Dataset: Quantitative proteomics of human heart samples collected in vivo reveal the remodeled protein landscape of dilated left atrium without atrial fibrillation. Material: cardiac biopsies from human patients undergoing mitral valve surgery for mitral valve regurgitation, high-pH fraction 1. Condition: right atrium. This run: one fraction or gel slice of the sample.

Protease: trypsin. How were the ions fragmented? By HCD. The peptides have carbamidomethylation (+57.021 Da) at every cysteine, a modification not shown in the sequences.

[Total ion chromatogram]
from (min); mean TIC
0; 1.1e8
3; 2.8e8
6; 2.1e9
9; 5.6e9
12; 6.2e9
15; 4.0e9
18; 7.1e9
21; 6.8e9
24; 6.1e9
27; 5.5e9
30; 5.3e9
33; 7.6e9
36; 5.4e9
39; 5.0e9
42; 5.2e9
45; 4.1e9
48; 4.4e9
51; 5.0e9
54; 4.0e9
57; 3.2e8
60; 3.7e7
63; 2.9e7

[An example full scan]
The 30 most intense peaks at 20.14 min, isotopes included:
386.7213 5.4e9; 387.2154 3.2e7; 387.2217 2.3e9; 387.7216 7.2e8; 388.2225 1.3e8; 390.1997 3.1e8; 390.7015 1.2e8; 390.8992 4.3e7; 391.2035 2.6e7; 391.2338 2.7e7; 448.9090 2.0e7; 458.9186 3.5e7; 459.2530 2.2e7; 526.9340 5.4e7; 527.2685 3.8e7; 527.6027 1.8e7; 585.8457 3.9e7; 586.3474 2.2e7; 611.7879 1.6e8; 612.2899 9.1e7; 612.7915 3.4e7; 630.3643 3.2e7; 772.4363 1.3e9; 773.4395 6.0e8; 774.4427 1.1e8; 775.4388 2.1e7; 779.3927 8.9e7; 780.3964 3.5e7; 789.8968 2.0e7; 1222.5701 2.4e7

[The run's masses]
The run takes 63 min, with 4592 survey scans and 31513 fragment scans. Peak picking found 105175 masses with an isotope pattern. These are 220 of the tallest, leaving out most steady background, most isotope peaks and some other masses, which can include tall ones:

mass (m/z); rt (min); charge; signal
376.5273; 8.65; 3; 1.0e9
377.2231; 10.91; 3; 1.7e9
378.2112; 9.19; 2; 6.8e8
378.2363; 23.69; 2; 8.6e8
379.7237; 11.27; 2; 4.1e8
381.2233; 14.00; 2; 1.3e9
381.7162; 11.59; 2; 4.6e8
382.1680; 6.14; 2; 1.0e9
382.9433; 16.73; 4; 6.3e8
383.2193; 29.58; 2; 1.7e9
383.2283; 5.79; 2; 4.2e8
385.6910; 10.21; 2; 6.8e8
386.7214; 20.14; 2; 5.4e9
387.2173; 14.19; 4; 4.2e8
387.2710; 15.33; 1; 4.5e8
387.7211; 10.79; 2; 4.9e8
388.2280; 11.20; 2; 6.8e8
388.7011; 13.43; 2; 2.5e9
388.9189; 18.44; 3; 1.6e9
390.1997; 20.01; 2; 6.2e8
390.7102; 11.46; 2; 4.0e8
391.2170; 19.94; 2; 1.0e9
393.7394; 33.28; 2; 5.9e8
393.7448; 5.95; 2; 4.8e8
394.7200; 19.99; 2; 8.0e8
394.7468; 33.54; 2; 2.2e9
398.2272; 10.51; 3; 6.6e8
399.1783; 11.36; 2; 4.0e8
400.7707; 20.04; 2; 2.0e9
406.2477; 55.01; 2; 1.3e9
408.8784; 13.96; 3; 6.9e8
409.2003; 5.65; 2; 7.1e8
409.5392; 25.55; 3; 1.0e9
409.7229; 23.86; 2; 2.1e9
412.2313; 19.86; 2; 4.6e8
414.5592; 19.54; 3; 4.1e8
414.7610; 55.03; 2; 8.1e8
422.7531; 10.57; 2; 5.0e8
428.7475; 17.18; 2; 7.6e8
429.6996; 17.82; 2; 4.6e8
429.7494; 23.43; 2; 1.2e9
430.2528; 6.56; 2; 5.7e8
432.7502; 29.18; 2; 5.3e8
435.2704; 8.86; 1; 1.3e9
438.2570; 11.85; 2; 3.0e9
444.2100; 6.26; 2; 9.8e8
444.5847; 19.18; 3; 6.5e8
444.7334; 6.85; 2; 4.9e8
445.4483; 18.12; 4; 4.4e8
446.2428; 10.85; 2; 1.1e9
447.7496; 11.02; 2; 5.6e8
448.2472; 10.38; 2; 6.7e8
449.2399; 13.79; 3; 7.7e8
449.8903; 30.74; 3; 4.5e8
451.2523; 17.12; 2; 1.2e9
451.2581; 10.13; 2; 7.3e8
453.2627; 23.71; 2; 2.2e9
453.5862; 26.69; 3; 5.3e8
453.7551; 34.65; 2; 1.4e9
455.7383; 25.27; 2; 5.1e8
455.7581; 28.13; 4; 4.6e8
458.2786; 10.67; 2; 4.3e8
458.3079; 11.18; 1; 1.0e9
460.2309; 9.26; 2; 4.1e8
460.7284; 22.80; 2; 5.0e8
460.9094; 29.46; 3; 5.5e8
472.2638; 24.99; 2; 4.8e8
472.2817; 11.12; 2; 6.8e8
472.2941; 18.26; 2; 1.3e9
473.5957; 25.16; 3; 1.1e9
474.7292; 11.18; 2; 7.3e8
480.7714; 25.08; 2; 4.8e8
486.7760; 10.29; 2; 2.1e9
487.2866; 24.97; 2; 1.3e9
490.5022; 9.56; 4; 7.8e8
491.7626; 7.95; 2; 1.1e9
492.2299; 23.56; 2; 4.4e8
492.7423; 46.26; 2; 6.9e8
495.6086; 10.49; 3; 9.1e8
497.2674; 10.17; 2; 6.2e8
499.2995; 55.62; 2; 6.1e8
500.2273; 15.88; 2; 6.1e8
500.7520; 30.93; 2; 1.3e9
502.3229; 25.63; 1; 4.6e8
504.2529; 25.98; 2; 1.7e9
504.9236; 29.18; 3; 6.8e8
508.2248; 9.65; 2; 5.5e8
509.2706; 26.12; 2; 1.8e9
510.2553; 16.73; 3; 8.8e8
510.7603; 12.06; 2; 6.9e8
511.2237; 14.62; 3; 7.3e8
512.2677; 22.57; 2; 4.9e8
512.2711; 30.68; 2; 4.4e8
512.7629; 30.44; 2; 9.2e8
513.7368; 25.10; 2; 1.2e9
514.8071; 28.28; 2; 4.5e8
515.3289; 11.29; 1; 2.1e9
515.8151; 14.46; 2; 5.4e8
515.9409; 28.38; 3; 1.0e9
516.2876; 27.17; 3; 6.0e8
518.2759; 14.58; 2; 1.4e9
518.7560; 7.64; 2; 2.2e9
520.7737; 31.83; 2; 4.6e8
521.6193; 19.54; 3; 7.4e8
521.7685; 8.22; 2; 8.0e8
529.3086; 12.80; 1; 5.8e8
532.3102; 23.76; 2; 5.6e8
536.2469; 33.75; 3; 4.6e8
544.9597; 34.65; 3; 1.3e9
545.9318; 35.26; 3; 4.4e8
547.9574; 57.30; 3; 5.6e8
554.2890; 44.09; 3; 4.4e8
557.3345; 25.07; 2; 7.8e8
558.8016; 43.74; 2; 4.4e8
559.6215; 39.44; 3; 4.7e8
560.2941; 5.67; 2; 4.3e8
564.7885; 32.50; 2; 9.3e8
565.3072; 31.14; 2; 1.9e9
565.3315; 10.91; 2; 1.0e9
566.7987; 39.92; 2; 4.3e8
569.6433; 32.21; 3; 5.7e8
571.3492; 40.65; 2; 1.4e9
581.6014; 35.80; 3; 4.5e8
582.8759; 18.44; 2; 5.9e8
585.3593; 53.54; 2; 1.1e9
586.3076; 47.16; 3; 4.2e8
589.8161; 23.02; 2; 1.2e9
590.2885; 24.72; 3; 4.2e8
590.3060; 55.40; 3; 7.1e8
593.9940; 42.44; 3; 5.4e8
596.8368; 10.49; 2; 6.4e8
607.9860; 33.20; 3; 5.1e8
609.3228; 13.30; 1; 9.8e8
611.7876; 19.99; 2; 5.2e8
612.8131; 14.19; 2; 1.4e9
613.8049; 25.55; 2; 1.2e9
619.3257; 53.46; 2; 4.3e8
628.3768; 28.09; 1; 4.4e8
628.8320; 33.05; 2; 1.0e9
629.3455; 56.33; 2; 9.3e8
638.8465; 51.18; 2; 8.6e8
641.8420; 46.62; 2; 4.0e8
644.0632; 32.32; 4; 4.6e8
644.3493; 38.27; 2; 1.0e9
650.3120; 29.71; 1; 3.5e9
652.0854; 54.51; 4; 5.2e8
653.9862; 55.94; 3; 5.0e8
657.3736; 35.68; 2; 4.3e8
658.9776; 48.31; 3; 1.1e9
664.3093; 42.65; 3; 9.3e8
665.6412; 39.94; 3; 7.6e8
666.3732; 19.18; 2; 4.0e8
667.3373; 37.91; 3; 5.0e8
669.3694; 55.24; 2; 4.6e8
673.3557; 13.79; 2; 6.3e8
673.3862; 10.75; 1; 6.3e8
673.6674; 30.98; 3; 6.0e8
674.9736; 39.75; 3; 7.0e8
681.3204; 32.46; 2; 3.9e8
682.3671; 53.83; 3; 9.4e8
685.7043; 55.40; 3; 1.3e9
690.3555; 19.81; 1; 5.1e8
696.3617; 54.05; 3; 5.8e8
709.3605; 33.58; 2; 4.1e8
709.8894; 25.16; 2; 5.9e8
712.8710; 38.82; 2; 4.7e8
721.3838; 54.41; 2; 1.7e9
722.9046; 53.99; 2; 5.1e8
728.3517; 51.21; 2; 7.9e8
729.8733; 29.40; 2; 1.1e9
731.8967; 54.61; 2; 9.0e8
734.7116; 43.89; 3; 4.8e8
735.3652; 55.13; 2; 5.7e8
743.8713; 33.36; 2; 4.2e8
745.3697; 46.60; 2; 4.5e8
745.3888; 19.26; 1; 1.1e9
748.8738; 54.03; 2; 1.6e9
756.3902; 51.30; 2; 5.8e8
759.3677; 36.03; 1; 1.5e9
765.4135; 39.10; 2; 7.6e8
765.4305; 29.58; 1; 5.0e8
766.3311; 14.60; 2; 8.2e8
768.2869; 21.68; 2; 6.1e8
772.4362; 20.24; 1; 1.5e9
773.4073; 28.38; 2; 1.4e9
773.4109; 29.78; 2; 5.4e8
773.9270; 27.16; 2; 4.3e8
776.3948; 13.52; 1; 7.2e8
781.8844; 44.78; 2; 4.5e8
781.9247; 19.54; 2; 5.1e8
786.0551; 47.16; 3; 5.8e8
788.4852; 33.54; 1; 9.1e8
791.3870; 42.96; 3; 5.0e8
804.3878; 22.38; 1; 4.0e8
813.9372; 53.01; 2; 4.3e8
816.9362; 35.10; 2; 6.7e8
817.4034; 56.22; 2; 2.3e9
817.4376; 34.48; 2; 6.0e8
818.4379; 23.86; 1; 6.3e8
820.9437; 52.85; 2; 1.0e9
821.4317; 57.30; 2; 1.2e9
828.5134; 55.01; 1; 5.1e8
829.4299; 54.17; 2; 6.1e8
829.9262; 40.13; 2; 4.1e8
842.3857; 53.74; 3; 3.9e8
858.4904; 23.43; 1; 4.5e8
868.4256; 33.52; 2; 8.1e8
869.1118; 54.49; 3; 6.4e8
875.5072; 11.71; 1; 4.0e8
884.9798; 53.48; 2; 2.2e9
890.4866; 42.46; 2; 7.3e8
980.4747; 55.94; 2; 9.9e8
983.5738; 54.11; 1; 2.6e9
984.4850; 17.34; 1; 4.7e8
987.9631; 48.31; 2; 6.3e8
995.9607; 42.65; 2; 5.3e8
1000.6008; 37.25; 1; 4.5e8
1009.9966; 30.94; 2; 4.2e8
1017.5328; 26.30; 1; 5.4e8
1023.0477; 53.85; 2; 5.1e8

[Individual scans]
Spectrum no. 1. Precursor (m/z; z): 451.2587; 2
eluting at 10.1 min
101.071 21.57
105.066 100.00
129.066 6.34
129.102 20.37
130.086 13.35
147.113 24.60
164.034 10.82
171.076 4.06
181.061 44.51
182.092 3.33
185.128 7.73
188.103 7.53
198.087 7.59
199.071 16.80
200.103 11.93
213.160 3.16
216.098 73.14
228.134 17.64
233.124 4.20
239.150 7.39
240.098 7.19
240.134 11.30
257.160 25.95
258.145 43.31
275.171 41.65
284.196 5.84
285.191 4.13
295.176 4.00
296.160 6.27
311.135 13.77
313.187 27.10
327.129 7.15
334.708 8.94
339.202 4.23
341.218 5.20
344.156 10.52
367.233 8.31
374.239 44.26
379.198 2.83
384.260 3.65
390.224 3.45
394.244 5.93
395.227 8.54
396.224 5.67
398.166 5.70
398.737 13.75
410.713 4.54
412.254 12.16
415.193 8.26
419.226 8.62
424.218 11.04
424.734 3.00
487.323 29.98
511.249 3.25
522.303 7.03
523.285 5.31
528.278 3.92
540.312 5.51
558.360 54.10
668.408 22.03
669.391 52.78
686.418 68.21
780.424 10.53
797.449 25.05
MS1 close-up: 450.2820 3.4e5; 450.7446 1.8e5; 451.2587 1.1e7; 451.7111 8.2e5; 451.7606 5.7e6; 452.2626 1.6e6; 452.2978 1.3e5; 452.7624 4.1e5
Sequences that fit: {"SQQALVQK": "99%"}
From: ATP synthase peripheral stalk subunit b, mitochondrial (ATP5PB, P24539)
Annotation:
101.071  immonium Q
129.102  y_1-H2O
130.086  y_1-NH3
147.113  y_1
185.128  AL internal
188.103  a_2
198.087  b_2-H2O
199.071  b_2-NH3
200.103  QA internal
213.160  LV internal
216.098  b_2
228.134  VQ internal
257.160  y_2-H2O
258.145  y_2-NH3
275.171  y_2
284.196  ALV internal
313.187  QAL internal
327.129  b_3-NH3
341.218  LVQ internal
344.156  b_3
374.239  y_3
398.166  b_4-NH3
412.254  QALV internal
415.193  b_4
487.323  y_4
511.249  b_5-NH3
528.278  b_5
558.360  y_5
669.391  y_6-NH3
686.418  y_6
797.449  y_7-NH3

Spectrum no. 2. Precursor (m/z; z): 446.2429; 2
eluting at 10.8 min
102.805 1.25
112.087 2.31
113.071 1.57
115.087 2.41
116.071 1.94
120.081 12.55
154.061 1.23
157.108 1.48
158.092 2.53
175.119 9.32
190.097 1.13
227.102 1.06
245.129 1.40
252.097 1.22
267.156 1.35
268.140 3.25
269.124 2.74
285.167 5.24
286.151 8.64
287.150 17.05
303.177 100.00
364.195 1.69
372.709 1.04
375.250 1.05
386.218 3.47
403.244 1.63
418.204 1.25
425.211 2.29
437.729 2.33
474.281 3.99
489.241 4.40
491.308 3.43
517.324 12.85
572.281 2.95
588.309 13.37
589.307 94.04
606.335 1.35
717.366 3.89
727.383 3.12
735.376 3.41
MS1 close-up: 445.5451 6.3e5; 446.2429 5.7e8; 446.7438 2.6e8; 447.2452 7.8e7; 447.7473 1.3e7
Sequences that fit: {"FRVADQR": "99%"}
From: Cytochrome c oxidase subunit 6C (COX6C, P09669)
Annotation:
112.087  immonium R-NH3
120.081  immonium F
157.108  y_1-H2O
158.092  y_1-NH3
175.119  y_1
285.167  y_2-H2O
286.151  y_2-NH3
287.150  b_2-NH3
303.177  y_2
364.195  y_6-NH3^2
372.709  y_6^2
375.250  a_3
386.218  b_3-NH3
403.244  b_3
418.204  y_3
437.729  precursor-NH3^2
474.281  b_4
489.241  y_4
572.281  b_5-NH3
588.309  y_5
589.307  b_5
717.366  b_6
727.383  y_6-NH3

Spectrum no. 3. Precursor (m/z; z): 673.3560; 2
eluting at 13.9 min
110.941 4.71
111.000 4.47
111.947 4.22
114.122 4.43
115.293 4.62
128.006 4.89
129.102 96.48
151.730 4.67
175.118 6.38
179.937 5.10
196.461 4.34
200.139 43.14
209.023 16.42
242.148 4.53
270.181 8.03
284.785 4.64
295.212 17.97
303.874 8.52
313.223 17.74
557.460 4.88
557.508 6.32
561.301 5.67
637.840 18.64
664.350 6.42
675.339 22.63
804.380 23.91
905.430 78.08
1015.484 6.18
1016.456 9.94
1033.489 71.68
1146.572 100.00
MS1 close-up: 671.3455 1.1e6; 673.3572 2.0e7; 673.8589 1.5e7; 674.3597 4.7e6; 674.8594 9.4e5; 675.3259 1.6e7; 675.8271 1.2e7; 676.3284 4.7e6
Sequences that fit: {"AKLQTENGELSR": "99%"}
From: Myosin-7 (MYH7, P12883)
Annotation:
175.118  y_1
200.139  b_2
242.148  LQ internal
295.212  b_3-H2O
313.223  b_3
561.301  y_5
637.840  y_11^2
664.350  precursor-H2O^2
675.339  y_6
804.380  y_7
905.430  y_8
1015.484  y_9-H2O
1016.456  y_9-NH3
1033.489  y_9
1146.572  y_10

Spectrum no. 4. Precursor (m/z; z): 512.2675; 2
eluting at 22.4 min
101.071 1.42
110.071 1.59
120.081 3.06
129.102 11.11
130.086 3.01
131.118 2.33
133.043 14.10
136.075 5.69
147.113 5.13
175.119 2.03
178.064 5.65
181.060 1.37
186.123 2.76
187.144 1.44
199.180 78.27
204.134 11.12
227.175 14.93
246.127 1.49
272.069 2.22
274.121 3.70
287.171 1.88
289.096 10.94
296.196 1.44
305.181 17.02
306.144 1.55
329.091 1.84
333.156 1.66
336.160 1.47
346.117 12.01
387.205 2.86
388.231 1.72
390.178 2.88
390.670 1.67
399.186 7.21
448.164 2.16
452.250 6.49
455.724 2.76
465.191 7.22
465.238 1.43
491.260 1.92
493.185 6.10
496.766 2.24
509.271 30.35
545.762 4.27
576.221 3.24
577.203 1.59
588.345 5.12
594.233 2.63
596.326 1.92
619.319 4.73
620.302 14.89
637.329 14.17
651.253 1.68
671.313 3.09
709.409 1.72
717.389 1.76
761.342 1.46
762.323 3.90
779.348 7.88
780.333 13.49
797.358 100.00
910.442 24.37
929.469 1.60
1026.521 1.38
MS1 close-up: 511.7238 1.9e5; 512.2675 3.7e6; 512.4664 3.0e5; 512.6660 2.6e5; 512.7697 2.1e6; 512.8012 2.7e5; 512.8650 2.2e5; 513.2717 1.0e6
Sequences that fit: {"IICQGFTGK": "99%"}
From: Succinate--CoA ligase [ADP/GDP-forming] subunit alpha, mitochondrial (SUCLG1, P53597)
Annotation:
101.071  immonium Q
120.081  immonium F
129.102  y_1-H2O
130.086  y_1-NH3
133.043  immonium C(cam)
147.113  y_1
186.123  y_2-H2O
199.180  a_2
204.134  y_2
227.175  b_2
246.127  IC-CO internal
274.121  IC internal
287.171  y_3-H2O
289.096  CQ internal
305.181  y_3
306.144  GFT internal
333.156  QGF internal
346.117  CQG internal
387.205  b_3
390.178  y_7-H2O^2
390.670  y_7-NH3^2
399.186  y_7^2
452.250  y_4
455.724  y_8^2
491.260  y_5-H2O
493.185  CQGF internal
509.271  y_5
619.319  y_6-H2O
620.302  y_6-NH3
637.329  y_6
779.348  y_7-H2O
780.333  y_7-NH3
797.358  y_7
910.442  y_8

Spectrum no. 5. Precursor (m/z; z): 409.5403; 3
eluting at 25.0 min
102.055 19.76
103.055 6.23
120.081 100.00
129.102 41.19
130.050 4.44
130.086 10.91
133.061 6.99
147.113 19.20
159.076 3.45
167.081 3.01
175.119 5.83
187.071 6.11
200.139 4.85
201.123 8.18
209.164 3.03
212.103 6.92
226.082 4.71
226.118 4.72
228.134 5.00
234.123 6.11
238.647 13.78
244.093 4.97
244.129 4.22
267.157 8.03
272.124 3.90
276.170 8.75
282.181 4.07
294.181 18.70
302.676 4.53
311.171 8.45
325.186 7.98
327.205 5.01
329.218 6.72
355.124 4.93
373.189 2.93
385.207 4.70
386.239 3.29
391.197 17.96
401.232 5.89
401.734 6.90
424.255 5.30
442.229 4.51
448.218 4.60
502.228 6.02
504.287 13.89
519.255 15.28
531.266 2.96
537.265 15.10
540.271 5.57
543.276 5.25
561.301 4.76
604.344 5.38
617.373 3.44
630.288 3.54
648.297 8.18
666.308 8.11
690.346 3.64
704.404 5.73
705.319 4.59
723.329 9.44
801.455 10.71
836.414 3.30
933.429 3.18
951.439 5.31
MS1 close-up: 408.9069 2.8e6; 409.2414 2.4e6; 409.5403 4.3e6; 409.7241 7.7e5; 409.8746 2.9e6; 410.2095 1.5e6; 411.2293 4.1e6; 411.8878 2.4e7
Sequences that fit: {"FKDLGEENFK": "99%"}
From: Albumin (ALB, P02768)
Annotation:
102.055  immonium E
120.081  immonium F
129.102  y_1-H2O
130.086  y_1-NH3
147.113  y_1
159.076  GE-CO internal
187.071  GE internal
226.082  EN-H2O internal
244.093  EN internal
244.129  b_4-NH3^2
276.170  b_2
294.181  y_2
373.189  b_3-H2O
391.197  b_3
519.255  y_4-H2O
531.266  y_9-H2O^2
537.265  y_4
540.271  y_9^2
561.301  b_5
648.297  y_5-H2O
666.308  y_5
690.346  b_6
705.319  y_6-H2O
723.329  y_6
836.414  y_7
933.429  b_8
951.439  y_8

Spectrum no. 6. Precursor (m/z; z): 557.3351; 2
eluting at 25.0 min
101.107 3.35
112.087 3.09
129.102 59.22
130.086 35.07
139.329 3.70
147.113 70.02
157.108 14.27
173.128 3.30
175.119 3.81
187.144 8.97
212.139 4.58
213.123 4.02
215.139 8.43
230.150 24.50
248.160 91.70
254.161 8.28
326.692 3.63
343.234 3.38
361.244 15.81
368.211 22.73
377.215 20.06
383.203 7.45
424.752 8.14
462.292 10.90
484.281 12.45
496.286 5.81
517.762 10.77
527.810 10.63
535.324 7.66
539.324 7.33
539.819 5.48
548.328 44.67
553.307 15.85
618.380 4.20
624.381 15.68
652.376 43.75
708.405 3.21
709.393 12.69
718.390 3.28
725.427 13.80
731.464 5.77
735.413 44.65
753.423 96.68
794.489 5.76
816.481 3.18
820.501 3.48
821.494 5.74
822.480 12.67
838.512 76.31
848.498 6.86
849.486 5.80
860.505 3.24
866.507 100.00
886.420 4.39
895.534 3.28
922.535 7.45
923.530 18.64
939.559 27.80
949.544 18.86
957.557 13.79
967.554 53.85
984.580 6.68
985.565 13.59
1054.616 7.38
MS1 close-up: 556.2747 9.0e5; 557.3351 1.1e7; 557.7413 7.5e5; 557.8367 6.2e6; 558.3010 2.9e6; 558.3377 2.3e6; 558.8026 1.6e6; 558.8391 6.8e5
Sequences that fit: {"RPELGVTLTK": "99%"}
From: Glycogenin-1 (GYG1, P46976)
Annotation:
101.107  immonium K
112.087  immonium R-NH3
129.102  y_1-H2O
130.086  y_1-NH3
147.113  y_1
187.144  TL-CO internal
215.139  TL internal
230.150  y_2-H2O
248.160  y_2
254.161  b_2
326.692  b_6^2
343.234  y_3-H2O
361.244  y_3
368.211  b_7-H2O^2
377.215  b_7^2
383.203  b_3
424.752  b_8-H2O^2
462.292  y_4
484.281  b_9^2
496.286  b_4
548.328  precursor-H2O^2
553.307  b_5
618.380  y_6
624.381  a_6
652.376  b_6
725.427  a_7
731.464  y_7
735.413  b_7-H2O
753.423  b_7
838.512  a_8
848.498  b_8-H2O
849.486  b_8-NH3
860.505  y_8
866.507  b_8
939.559  a_9
949.544  b_9-H2O
957.557  y_9
967.554  b_9

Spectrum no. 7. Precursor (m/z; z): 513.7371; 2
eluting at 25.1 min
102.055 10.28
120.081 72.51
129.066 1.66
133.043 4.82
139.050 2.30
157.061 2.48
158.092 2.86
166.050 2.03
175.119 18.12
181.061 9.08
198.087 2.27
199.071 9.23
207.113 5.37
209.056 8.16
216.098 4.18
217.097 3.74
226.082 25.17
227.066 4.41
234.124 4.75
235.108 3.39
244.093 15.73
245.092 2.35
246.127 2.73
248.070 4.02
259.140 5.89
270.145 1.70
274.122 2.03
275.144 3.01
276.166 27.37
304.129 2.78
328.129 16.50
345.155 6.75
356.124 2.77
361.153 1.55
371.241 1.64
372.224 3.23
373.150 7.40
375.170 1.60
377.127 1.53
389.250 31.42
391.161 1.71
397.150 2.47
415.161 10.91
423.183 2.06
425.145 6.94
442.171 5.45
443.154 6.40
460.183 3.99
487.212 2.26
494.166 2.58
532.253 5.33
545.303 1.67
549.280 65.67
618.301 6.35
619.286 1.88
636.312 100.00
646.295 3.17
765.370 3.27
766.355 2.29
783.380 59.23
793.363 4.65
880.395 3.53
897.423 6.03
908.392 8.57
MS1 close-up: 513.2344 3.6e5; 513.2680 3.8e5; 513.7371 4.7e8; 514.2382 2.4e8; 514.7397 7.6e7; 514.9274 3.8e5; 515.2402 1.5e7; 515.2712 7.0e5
Sequences that fit: {"ENFSCLTR": "99%"}
From: Malate dehydrogenase, cytoplasmic (MDH1, P40925)
Annotation:
102.055  a_1
120.081  immonium F
133.043  immonium C(cam)
158.092  y_1-NH3
175.119  y_1
207.113  FS-CO internal
216.098  a_2
217.097  FS-H2O internal
226.082  b_2-H2O
227.066  b_2-NH3
235.108  FS internal
244.093  b_2
246.127  CL-CO internal
248.070  SC internal
259.140  y_2-NH3
274.122  CL internal
275.144  y_4^2
276.166  y_2
361.153  SCL internal
371.241  y_3-H2O
372.224  y_3-NH3
373.150  b_3-H2O
375.170  CLT internal
389.250  y_3
391.161  b_3
460.183  b_4-H2O
532.253  y_4-NH3
549.280  y_4
618.301  y_5-H2O
619.286  y_5-NH3
636.312  y_5
765.370  y_6-H2O
766.355  y_6-NH3
783.380  y_6
880.395  y_7-NH3
897.423  y_7

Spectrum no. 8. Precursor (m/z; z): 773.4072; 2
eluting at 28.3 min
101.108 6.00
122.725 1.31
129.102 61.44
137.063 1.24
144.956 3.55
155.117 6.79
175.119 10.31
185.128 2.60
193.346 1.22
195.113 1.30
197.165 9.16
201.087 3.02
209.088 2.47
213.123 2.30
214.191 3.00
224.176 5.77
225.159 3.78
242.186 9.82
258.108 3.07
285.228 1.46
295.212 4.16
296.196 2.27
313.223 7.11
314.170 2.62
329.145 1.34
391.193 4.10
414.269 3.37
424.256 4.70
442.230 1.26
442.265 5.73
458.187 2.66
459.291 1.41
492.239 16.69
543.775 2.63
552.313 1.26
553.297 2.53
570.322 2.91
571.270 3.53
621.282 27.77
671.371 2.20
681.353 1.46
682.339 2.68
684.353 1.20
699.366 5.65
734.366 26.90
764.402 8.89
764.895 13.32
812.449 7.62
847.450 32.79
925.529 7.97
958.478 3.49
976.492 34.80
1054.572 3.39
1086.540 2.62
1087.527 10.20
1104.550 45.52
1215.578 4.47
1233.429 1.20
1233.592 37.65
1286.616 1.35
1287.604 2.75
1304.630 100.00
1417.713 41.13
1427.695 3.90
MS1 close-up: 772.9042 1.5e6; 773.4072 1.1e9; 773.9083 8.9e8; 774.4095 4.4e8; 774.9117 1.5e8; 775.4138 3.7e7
Sequences that fit: {"KLAEQELIETSER": "99%"}
From: Myosin-6 (MYH6, P13533) (or a close relative)
Annotation:
101.108  a_1
175.119  y_1
185.128  LA internal
201.087  AE internal
214.191  a_2
224.176  b_2-H2O
225.159  b_2-NH3
242.186  b_2
258.108  EQ internal
285.228  a_3
295.212  b_3-H2O
296.196  b_3-NH3
313.223  b_3
314.170  LAE internal
329.145  AEQ internal
391.193  y_3
414.269  a_4
424.256  b_4-H2O
442.230  LAEQ internal
442.265  b_4
458.187  AEQE internal
492.239  y_4
543.775  y_9-H2O^2
552.313  b_5-H2O
553.297  b_5-NH3
570.322  b_5
621.282  y_5
671.371  a_6
681.353  b_6-H2O
682.339  b_6-NH3
699.366  b_6
734.366  y_6
764.402  precursor-H2O^2
764.895  precursor-NH3^2
812.449  b_7
847.450  y_7
925.529  b_8
958.478  y_8-H2O
976.492  y_8
1054.572  b_9
1086.540  y_9-H2O
1087.527  y_9-NH3
1104.550  y_9
1215.578  y_10-H2O
1233.592  y_10
1286.616  y_11-H2O
1287.604  y_11-NH3
1304.630  y_11
1417.713  y_12

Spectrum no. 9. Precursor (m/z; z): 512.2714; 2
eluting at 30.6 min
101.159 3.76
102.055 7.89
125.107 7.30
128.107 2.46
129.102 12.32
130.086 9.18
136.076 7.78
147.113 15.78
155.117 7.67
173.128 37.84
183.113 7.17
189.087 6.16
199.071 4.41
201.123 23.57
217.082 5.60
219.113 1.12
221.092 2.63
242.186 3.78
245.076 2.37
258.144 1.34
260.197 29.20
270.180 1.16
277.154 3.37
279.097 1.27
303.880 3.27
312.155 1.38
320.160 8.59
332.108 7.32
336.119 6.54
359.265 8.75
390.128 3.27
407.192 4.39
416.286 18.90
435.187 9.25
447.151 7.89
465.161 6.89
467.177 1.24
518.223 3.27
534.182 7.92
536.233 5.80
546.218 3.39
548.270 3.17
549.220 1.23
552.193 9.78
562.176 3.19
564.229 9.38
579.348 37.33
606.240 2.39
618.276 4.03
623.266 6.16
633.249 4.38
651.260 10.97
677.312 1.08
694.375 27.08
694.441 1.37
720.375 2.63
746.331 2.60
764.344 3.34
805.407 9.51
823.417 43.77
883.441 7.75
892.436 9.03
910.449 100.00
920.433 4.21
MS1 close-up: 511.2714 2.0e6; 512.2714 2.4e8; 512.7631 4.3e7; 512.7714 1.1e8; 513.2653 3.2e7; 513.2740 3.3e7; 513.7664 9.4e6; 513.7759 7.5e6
Sequences that fit: {"LSEDYGVLK": "99%"}
From: Peroxiredoxin-2 (PRDX2, P32119)
Annotation:
102.055  immonium E
129.102  y_1-H2O
130.086  y_1-NH3
136.076  immonium Y
147.113  y_1
173.128  a_2
183.113  b_2-H2O
189.087  SE-CO internal
199.071  SE-H2O internal
201.123  b_2
217.082  SE internal
221.092  YG internal
242.186  y_2-H2O
245.076  ED internal
260.197  y_2
270.180  GVL internal
279.097  DY internal
312.155  b_3-H2O
320.160  YGV internal
332.108  SED internal
336.119  DYG internal
359.265  y_3
416.286  y_4
435.187  DYGV internal
465.161  EDYG internal
579.348  y_5
694.375  y_6
746.331  b_7-H2O
764.344  b_7
805.407  y_7-H2O
823.417  y_7
892.436  y_8-H2O
910.449  y_8

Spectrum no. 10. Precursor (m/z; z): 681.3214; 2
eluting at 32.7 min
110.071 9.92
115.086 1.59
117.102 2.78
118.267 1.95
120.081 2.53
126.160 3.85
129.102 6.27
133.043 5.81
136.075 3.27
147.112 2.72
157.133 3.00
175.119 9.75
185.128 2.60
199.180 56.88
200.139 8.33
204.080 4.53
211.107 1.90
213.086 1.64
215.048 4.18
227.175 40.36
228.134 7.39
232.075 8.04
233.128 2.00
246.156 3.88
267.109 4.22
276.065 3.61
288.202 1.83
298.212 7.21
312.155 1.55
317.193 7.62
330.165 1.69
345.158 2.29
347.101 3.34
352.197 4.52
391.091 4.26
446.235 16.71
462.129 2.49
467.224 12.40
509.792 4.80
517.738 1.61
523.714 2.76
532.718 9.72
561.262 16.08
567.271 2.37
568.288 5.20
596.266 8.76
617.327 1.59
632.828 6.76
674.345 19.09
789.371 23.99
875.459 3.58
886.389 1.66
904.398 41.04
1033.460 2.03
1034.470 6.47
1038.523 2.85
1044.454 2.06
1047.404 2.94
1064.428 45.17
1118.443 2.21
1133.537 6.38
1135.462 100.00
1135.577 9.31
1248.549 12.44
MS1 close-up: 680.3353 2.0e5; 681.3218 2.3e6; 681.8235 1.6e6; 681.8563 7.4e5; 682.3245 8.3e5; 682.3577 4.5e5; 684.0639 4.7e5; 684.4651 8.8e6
Sequences that fit: {"ILACDDLDEAAR": "99%"}
From: Succinate--CoA ligase [ADP-forming] subunit beta, mitochondrial (SUCLA2, Q9P2R7)
Annotation:
133.043  immonium C(cam)
157.133  LA-CO internal
175.119  y_1
185.128  LA internal
199.180  a_2
204.080  AC-CO internal
227.175  b_2
232.075  AC internal
246.156  y_2
276.065  CD internal
298.212  b_3
317.193  y_3
345.158  LAC internal
347.101  ACD internal
391.091  CDD internal
446.235  y_4
462.129  ACDD internal
523.714  y_9-H2O^2
532.718  y_9^2
561.262  y_5
674.345  y_6
789.371  y_7
886.389  y_8-H2O
904.398  y_8
1047.404  y_9-NH3
1064.428  y_9
1118.443  y_10-NH3
1135.462  y_10
1248.549  y_11

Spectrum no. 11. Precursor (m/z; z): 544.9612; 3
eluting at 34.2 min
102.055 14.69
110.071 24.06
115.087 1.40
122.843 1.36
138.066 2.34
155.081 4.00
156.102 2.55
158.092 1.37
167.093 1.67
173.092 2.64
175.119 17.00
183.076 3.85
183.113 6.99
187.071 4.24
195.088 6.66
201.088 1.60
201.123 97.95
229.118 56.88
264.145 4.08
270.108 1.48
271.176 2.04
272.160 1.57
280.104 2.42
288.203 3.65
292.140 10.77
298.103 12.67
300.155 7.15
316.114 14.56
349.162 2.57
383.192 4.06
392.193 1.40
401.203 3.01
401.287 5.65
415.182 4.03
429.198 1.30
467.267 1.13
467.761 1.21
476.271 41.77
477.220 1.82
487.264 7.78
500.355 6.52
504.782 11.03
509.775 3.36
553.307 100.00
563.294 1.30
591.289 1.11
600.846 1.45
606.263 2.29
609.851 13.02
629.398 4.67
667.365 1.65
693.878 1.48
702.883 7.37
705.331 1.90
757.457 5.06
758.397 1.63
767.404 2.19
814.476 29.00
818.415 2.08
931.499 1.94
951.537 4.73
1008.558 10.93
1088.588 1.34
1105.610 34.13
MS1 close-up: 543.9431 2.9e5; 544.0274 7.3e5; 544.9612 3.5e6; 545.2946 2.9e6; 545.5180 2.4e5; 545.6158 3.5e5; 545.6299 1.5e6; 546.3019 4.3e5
Sequences that fit: {"VEADIPGHGQEVLIR": "99%"}
From: Myoglobin (MB, P02144)
Annotation:
102.055  immonium E
110.071  immonium H
155.081  PG internal
158.092  y_1-NH3
167.093  GH-CO internal
173.092  EA-CO internal
175.119  y_1
183.076  EA-H2O internal
187.071  AD internal
195.088  GH internal
201.088  EA internal
201.123  a_2
229.118  b_2
271.176  y_2-NH3
272.160  a_3
288.203  y_2
292.140  PGH internal
298.103  EAD-H2O internal
300.155  b_3
316.114  EAD internal
349.162  PGHG internal
383.192  DIPG internal
401.287  y_3
415.182  b_4
429.198  EADI internal
467.267  y_8-H2O^2
467.761  y_8-NH3^2
476.271  y_8^2
477.220  PGHGQ internal
500.355  y_4
504.782  y_9^2
553.307  y_10^2
600.846  y_11-H2O^2
606.263  PGHGQE internal
609.851  y_11^2
629.398  y_5
667.365  y_12^2
693.878  y_13-H2O^2
702.883  y_13^2
757.457  y_6
758.397  y_14-H2O^2
767.404  y_14^2
814.476  y_7
951.537  y_8
1008.558  y_9
1088.588  y_10-NH3
1105.610  y_10

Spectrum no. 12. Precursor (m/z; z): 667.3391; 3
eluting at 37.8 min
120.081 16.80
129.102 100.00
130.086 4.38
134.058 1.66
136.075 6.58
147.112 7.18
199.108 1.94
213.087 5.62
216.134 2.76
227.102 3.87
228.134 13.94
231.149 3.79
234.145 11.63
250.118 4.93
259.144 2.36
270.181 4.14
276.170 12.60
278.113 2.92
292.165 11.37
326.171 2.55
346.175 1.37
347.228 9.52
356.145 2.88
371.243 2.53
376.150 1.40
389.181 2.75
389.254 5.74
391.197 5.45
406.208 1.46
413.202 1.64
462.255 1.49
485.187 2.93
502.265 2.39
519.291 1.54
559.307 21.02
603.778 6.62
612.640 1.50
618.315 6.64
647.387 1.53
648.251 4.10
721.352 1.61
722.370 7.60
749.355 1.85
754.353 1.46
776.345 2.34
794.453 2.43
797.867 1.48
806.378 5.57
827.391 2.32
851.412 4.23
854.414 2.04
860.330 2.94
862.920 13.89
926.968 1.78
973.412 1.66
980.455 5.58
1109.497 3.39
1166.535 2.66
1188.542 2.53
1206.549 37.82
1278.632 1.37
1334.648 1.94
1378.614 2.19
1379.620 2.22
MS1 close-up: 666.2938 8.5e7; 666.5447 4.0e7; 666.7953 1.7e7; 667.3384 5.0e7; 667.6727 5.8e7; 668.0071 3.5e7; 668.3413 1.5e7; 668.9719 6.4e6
Sequences that fit: {"FKLNYKPEEEYPDLSK": "99%"}
From: Creatine kinase M-type (CKM, P06732)
Annotation:
120.081  immonium F
129.102  y_1-H2O
130.086  y_1-NH3
136.075  immonium Y
147.112  y_1
199.108  PE-CO internal
213.087  PD internal
216.134  y_2-H2O
227.102  PE internal
228.134  LN internal
234.145  y_2
250.118  NY-CO internal
259.144  b_2-NH3
276.170  b_2
278.113  NY internal
292.165  YK internal
326.171  PDL internal
347.228  y_3
356.145  PEE internal
371.243  b_3-H2O
376.150  YPD internal
389.254  b_3
391.197  LNY internal
406.208  NYK internal
413.202  PDLS internal
462.255  y_4
485.187  PEEE internal
502.265  b_8-NH3^2
519.291  KLNY internal
559.307  y_5
603.778  y_10^2
618.315  y_15^3
648.251  PEEEY internal
721.352  b_11^2
722.370  y_6
749.355  y_12^2
794.453  b_6
797.867  y_13-NH3^2
806.378  y_13^2
827.391  b_13^2
851.412  y_7
854.414  y_14-NH3^2
862.920  y_14^2
926.968  y_15^2
980.455  y_8
1109.497  y_9
1188.542  y_10-H2O
1206.549  y_10
1278.632  b_10
1334.648  y_11

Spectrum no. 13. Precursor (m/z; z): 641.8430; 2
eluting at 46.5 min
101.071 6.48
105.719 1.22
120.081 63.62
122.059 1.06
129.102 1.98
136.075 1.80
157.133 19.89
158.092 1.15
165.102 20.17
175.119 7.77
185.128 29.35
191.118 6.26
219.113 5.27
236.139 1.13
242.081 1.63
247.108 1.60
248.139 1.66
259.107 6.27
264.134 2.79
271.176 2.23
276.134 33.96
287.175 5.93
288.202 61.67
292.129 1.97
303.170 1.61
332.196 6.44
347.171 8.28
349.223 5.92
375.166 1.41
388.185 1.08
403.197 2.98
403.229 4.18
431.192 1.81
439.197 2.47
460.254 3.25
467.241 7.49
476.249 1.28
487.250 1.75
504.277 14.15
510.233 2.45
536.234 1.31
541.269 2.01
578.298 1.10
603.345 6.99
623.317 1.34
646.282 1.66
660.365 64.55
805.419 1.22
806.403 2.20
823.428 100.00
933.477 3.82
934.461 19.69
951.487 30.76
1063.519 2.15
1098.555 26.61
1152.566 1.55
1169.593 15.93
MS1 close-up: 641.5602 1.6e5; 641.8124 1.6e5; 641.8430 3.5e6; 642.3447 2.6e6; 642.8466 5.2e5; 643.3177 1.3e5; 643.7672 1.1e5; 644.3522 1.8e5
Sequences that fit: {"IAFQYGVTDLR": "99%"}
From: Myosin-binding protein C, cardiac-type (MYBPC3, Q14896)
Annotation:
101.071  immonium Q
120.081  immonium F
136.075  immonium Y
157.133  a_2
158.092  y_1-NH3
175.119  y_1
185.128  b_2
191.118  AF-CO internal
219.113  AF internal
248.139  FQ-CO internal
264.134  QY-CO internal
271.176  y_2-NH3
276.134  FQ internal
288.202  y_2
292.129  QY internal
332.196  b_3
347.171  AFQ internal
403.229  y_3
439.197  FQY internal
460.254  b_4
467.241  y_8-H2O^2
476.249  y_8^2
487.250  y_4-NH3
504.277  y_4
510.233  AFQY internal
541.269  y_9-NH3^2
603.345  y_5
623.317  b_5
660.365  y_6
805.419  y_7-H2O
806.403  y_7-NH3
823.428  y_7
933.477  y_8-H2O
934.461  y_8-NH3
951.487  y_8
1098.555  y_9
1152.566  y_10-NH3
1169.593  y_10

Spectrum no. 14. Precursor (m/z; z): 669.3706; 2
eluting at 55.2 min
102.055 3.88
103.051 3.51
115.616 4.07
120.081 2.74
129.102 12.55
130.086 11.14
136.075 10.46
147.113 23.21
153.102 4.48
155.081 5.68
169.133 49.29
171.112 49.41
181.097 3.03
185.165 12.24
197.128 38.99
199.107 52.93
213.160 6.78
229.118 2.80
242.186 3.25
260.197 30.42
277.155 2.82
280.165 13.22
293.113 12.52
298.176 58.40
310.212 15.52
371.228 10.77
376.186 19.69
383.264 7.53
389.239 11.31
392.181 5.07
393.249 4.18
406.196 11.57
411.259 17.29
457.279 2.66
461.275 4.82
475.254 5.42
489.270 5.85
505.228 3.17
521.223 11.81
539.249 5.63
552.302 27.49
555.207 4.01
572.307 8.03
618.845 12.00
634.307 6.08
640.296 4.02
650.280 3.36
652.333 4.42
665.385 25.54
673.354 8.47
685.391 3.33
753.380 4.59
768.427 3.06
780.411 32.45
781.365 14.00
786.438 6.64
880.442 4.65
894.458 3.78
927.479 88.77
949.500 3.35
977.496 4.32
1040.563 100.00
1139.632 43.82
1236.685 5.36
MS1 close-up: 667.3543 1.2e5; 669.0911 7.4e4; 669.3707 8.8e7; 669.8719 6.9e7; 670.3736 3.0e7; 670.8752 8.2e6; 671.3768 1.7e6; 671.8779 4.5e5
Sequences that fit: {"TPVLFDIYEIK": "99%"}
From: Annexin A11 (ANXA11, P50995)
Annotation:
102.055  immonium E
120.081  immonium F
129.102  y_1-H2O
130.086  y_1-NH3
136.075  immonium Y
147.113  y_1
169.133  PV-CO internal
171.112  a_2
181.097  b_2-H2O
185.165  VL-CO internal
197.128  PV internal
199.107  b_2
213.160  VL internal
229.118  DI internal
242.186  y_2-H2O
260.197  y_2
277.155  IY internal
280.165  b_3-H2O
293.113  YE internal
298.176  b_3
310.212  PVL internal
371.228  y_3-H2O
376.186  LFD internal
383.264  a_4
389.239  y_3
392.181  DIY internal
393.249  b_4-H2O
406.196  IYE internal
411.259  b_4
457.279  PVLF internal
475.254  VLFD internal
489.270  LFDI internal
521.223  DIYE internal
539.249  FDIY internal
552.302  y_4
572.307  PVLFD internal
618.845  y_10^2
665.385  y_5
673.354  b_6
685.391  PVLFDI internal
768.427  b_7-H2O
780.411  y_6
786.438  b_7
927.479  y_7
949.500  b_8
1040.563  y_8
1139.632  y_9
1236.685  y_10

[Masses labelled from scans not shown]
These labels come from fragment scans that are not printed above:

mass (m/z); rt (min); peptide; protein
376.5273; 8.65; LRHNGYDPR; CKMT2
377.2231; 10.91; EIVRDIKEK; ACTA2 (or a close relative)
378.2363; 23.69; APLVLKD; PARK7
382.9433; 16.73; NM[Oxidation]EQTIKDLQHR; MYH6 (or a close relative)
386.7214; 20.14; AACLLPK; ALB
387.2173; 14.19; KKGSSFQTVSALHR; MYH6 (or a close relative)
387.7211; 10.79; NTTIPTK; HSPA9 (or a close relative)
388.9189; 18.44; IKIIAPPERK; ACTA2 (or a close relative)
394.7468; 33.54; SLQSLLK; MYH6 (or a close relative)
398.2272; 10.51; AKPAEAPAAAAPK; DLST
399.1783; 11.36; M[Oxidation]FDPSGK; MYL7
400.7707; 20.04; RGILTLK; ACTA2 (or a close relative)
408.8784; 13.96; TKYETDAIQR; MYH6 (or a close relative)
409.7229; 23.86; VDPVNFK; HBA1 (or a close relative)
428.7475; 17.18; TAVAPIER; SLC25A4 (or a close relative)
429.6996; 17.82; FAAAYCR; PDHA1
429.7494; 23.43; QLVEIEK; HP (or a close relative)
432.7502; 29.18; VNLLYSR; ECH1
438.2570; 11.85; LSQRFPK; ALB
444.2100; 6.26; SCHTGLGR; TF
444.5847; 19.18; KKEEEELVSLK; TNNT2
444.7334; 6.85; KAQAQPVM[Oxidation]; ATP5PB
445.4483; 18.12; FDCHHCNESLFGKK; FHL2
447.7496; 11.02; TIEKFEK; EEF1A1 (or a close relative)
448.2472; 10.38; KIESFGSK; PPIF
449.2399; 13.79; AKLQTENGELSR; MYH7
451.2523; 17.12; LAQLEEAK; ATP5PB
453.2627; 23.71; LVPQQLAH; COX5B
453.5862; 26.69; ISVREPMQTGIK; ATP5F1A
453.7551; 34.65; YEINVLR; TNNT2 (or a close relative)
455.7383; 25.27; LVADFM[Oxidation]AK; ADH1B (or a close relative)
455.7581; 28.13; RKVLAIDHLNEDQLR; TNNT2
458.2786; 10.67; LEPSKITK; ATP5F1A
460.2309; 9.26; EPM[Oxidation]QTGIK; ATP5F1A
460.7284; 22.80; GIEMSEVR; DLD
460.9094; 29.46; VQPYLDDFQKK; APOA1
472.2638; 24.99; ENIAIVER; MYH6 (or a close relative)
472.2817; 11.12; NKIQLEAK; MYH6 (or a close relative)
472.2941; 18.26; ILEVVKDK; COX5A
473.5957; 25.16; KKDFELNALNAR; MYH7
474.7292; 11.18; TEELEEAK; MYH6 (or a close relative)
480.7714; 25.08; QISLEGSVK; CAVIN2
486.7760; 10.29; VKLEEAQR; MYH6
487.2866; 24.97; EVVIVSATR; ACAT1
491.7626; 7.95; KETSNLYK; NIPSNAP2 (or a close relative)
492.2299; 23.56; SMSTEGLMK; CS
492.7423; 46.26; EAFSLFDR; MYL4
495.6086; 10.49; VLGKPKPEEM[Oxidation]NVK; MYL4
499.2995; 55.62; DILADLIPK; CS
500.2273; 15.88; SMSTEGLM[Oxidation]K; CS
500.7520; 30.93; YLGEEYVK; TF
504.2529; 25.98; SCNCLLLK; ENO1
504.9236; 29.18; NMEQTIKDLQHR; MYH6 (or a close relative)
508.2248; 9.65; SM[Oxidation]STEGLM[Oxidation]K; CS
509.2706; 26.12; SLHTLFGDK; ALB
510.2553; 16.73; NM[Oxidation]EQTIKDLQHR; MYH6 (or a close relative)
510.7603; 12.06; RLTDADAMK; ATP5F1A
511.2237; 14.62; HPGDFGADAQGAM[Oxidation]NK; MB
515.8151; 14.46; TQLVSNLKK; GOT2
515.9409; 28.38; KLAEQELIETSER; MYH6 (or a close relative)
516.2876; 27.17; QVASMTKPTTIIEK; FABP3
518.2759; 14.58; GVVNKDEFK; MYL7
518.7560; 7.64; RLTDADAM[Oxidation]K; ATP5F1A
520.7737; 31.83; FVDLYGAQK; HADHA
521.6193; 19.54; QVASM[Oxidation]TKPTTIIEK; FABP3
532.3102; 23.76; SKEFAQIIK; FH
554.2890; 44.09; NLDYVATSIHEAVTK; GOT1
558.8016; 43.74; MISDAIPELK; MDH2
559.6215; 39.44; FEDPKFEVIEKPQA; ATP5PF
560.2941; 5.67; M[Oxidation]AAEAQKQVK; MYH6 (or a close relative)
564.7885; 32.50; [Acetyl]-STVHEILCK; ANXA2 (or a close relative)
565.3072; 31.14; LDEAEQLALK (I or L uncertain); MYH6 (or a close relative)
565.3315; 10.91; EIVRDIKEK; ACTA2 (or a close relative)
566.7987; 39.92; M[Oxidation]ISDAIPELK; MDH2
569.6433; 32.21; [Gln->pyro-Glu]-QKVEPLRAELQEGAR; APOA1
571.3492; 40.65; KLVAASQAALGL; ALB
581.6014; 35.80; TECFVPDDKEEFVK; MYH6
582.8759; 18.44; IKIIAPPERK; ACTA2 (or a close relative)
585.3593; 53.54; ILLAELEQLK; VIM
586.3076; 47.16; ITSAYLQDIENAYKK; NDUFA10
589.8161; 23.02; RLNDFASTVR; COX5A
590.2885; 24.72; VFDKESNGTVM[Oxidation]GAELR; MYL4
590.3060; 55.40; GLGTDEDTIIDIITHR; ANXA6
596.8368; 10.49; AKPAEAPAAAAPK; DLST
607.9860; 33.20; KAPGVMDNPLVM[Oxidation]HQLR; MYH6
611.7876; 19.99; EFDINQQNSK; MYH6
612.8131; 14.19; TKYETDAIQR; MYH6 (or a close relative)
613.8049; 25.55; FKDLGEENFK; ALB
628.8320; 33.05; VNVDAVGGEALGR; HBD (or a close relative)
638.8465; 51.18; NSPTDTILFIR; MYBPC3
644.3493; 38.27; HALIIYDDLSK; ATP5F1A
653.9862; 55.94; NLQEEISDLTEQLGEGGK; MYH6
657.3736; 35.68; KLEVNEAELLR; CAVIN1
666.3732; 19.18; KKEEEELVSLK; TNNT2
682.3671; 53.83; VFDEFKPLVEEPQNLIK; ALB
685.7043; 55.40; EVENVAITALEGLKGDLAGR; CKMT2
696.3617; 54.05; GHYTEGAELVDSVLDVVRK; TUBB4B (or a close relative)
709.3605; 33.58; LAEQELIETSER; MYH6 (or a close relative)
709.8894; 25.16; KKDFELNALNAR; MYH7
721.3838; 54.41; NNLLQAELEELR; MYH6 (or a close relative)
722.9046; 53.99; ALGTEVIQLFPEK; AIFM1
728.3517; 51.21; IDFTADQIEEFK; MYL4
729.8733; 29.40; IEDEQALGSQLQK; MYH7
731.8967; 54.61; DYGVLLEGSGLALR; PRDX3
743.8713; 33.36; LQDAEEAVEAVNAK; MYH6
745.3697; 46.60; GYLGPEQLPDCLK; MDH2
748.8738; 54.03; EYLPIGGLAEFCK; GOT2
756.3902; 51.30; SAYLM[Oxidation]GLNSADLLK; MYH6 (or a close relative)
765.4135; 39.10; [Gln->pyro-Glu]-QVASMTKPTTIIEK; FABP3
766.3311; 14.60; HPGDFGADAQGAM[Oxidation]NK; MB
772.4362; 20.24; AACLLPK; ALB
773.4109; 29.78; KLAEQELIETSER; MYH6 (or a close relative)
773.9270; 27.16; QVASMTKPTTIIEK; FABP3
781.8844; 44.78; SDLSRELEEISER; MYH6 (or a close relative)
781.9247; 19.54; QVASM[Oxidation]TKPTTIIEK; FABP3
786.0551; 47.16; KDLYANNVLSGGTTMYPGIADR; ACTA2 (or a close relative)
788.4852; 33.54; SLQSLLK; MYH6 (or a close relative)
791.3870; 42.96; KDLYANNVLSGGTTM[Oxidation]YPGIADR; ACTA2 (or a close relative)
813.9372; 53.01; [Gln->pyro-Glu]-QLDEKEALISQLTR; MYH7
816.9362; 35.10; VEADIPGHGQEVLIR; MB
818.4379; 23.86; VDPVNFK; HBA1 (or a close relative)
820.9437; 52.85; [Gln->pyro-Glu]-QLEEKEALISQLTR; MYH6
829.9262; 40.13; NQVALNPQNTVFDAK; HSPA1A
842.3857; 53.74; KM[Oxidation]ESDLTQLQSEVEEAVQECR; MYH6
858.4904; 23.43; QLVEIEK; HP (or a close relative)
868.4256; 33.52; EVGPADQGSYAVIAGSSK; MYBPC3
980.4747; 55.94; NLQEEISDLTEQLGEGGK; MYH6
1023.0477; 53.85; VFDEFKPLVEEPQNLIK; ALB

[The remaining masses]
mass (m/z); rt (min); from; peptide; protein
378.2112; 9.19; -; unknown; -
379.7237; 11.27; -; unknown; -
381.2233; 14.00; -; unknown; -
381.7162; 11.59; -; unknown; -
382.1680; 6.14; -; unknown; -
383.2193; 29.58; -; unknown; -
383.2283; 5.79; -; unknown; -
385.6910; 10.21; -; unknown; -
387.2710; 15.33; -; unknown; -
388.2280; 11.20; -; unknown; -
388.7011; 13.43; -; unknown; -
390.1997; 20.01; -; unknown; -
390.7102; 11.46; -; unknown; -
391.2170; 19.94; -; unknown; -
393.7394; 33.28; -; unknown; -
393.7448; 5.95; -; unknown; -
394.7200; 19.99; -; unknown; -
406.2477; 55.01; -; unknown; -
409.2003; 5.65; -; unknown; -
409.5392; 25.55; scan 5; FKDLGEENFK; ALB
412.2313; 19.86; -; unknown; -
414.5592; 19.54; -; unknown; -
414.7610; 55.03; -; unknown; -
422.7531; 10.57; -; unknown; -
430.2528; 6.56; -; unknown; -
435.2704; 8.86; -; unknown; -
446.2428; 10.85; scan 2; FRVADQR; COX6C
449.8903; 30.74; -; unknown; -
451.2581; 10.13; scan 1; SQQALVQK; ATP5PB
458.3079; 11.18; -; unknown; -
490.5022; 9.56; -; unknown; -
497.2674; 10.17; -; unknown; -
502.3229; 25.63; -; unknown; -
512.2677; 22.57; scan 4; IICQGFTGK; SUCLG1
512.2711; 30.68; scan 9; LSEDYGVLK; PRDX2
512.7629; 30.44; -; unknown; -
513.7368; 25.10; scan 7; ENFSCLTR; MDH1
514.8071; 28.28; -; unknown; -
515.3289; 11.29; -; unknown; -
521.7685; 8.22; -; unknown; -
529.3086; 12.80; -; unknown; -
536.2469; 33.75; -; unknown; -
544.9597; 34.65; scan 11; VEADIPGHGQEVLIR; MB
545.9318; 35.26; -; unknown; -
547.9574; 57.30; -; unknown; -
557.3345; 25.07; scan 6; RPELGVTLTK; GYG1
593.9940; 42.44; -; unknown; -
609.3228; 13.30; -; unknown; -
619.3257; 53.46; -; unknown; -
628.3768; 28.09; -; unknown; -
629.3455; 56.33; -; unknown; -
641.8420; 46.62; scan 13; IAFQYGVTDLR; MYBPC3
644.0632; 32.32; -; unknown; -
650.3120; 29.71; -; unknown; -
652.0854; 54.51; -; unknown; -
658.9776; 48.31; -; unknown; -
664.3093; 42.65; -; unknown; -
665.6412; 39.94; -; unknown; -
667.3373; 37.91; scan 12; FKLNYKPEEEYPDLSK; CKM
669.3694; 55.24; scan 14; TPVLFDIYEIK; ANXA11
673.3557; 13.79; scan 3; AKLQTENGELSR; MYH7
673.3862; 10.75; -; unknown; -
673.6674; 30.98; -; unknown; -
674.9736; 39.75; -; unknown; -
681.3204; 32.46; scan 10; ILACDDLDEAAR; SUCLA2
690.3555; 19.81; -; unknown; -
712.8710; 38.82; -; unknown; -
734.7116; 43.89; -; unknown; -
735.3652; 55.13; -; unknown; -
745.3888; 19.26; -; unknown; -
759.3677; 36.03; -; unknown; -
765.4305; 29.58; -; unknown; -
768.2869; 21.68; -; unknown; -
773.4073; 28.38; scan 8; KLAEQELIETSER; MYH6 (or a close relative)
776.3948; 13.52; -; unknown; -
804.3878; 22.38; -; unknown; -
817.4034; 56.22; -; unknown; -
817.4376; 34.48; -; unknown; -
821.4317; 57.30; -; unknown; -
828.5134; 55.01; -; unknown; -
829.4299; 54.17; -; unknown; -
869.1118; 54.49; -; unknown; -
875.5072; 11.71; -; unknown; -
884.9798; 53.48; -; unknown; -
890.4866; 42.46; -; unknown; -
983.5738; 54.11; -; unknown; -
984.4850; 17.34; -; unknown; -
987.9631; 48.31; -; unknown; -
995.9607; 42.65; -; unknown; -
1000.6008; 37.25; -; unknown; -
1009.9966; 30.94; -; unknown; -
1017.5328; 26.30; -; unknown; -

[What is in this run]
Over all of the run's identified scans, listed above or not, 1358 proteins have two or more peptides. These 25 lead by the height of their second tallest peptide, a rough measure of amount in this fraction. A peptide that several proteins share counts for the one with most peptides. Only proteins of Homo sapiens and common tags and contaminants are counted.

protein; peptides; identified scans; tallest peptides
Albumin (ALB, P02768); 81; 222; 5.4e9 3.0e9 2.9e9
Myosin-6 (MYH6, P13533); 165; 510; 2.2e9 2.1e9 1.9e9
Actin, aortic smooth muscle (ACTA2, P62736) (or a close relative); 36; 113; 2.0e9 1.6e9 1.5e9
Cytochrome c oxidase subunit 5A, mitochondrial (COX5A, P20674); 4; 7; 1.3e9 1.2e9 6.0e7
Myosin-7 (MYH7, P12883); 40; 96; 1.1e9 1.1e9 7.7e8
Creatine kinase S-type, mitochondrial (CKMT2, P17540); 16; 63; 1.3e9 1.0e9 2.5e8
ATP synthase F(1) complex subunit alpha, mitochondrial (ATP5F1A, P25705); 21; 54; 2.2e9 1.0e9 5.3e8
Serotransferrin (TF, P02787); 39; 68; 1.3e9 9.8e8 5.1e8
Myoglobin (MB, P02144); 23; 74; 1.3e9 8.2e8 1.5e8
Myosin-binding protein C, cardiac-type (MYBPC3, Q14896); 30; 52; 8.6e8 8.1e8 4.0e8
Myosin light chain 4 (MYL4, P12829); 24; 52; 9.1e8 7.9e8 6.9e8
ATP synthase peripheral stalk subunit b, mitochondrial (ATP5PB, P24539); 12; 22; 1.2e9 7.3e8 4.9e8
Annexin A2 (ANXA2, P07355); 9; 12; 9.3e8 7.0e8 3.1e8
Troponin T, cardiac muscle (TNNT2, P45379); 17; 51; 1.4e9 6.5e8 4.6e8
Citrate synthase, mitochondrial (CS, O75390); 9; 13; 6.1e8 6.1e8 1.0e8
Apolipoprotein A-I (APOA1, P02647); 11; 28; 5.7e8 5.5e8 1.2e8
Aspartate aminotransferase, mitochondrial (GOT2, P00505); 17; 27; 1.6e9 5.4e8 4.1e8
Dihydrolipoyl dehydrogenase, mitochondrial (DLD, P09622); 12; 20; 9.6e8 5.0e8 1.2e8
Malate dehydrogenase, mitochondrial (MDH2, P40926); 7; 16; 7.5e8 4.5e8 4.4e8
Myosin regulatory light chain 2, atrial isoform (MYL7, Q01449); 22; 48; 1.4e9 4.0e8 3.3e8
Tropomyosin alpha-1 chain (TPM1, P09493); 32; 55; 4.9e8 3.8e8 2.5e8
Glyceraldehyde-3-phosphate dehydrogenase (GAPDH, P04406); 17; 65; 4.4e8 3.6e8 3.0e8
Trifunctional enzyme subunit alpha, mitochondrial (HADHA, P40939); 17; 34; 4.6e8 3.5e8 2.5e8
Immunoglobulin gamma-1 heavy chain (P0DOX5); 14; 28; 1.3e9 3.5e8 1.6e8
Annexin A6 (ANXA6, P08133); 14; 29; 7.1e8 3.2e8 1.2e8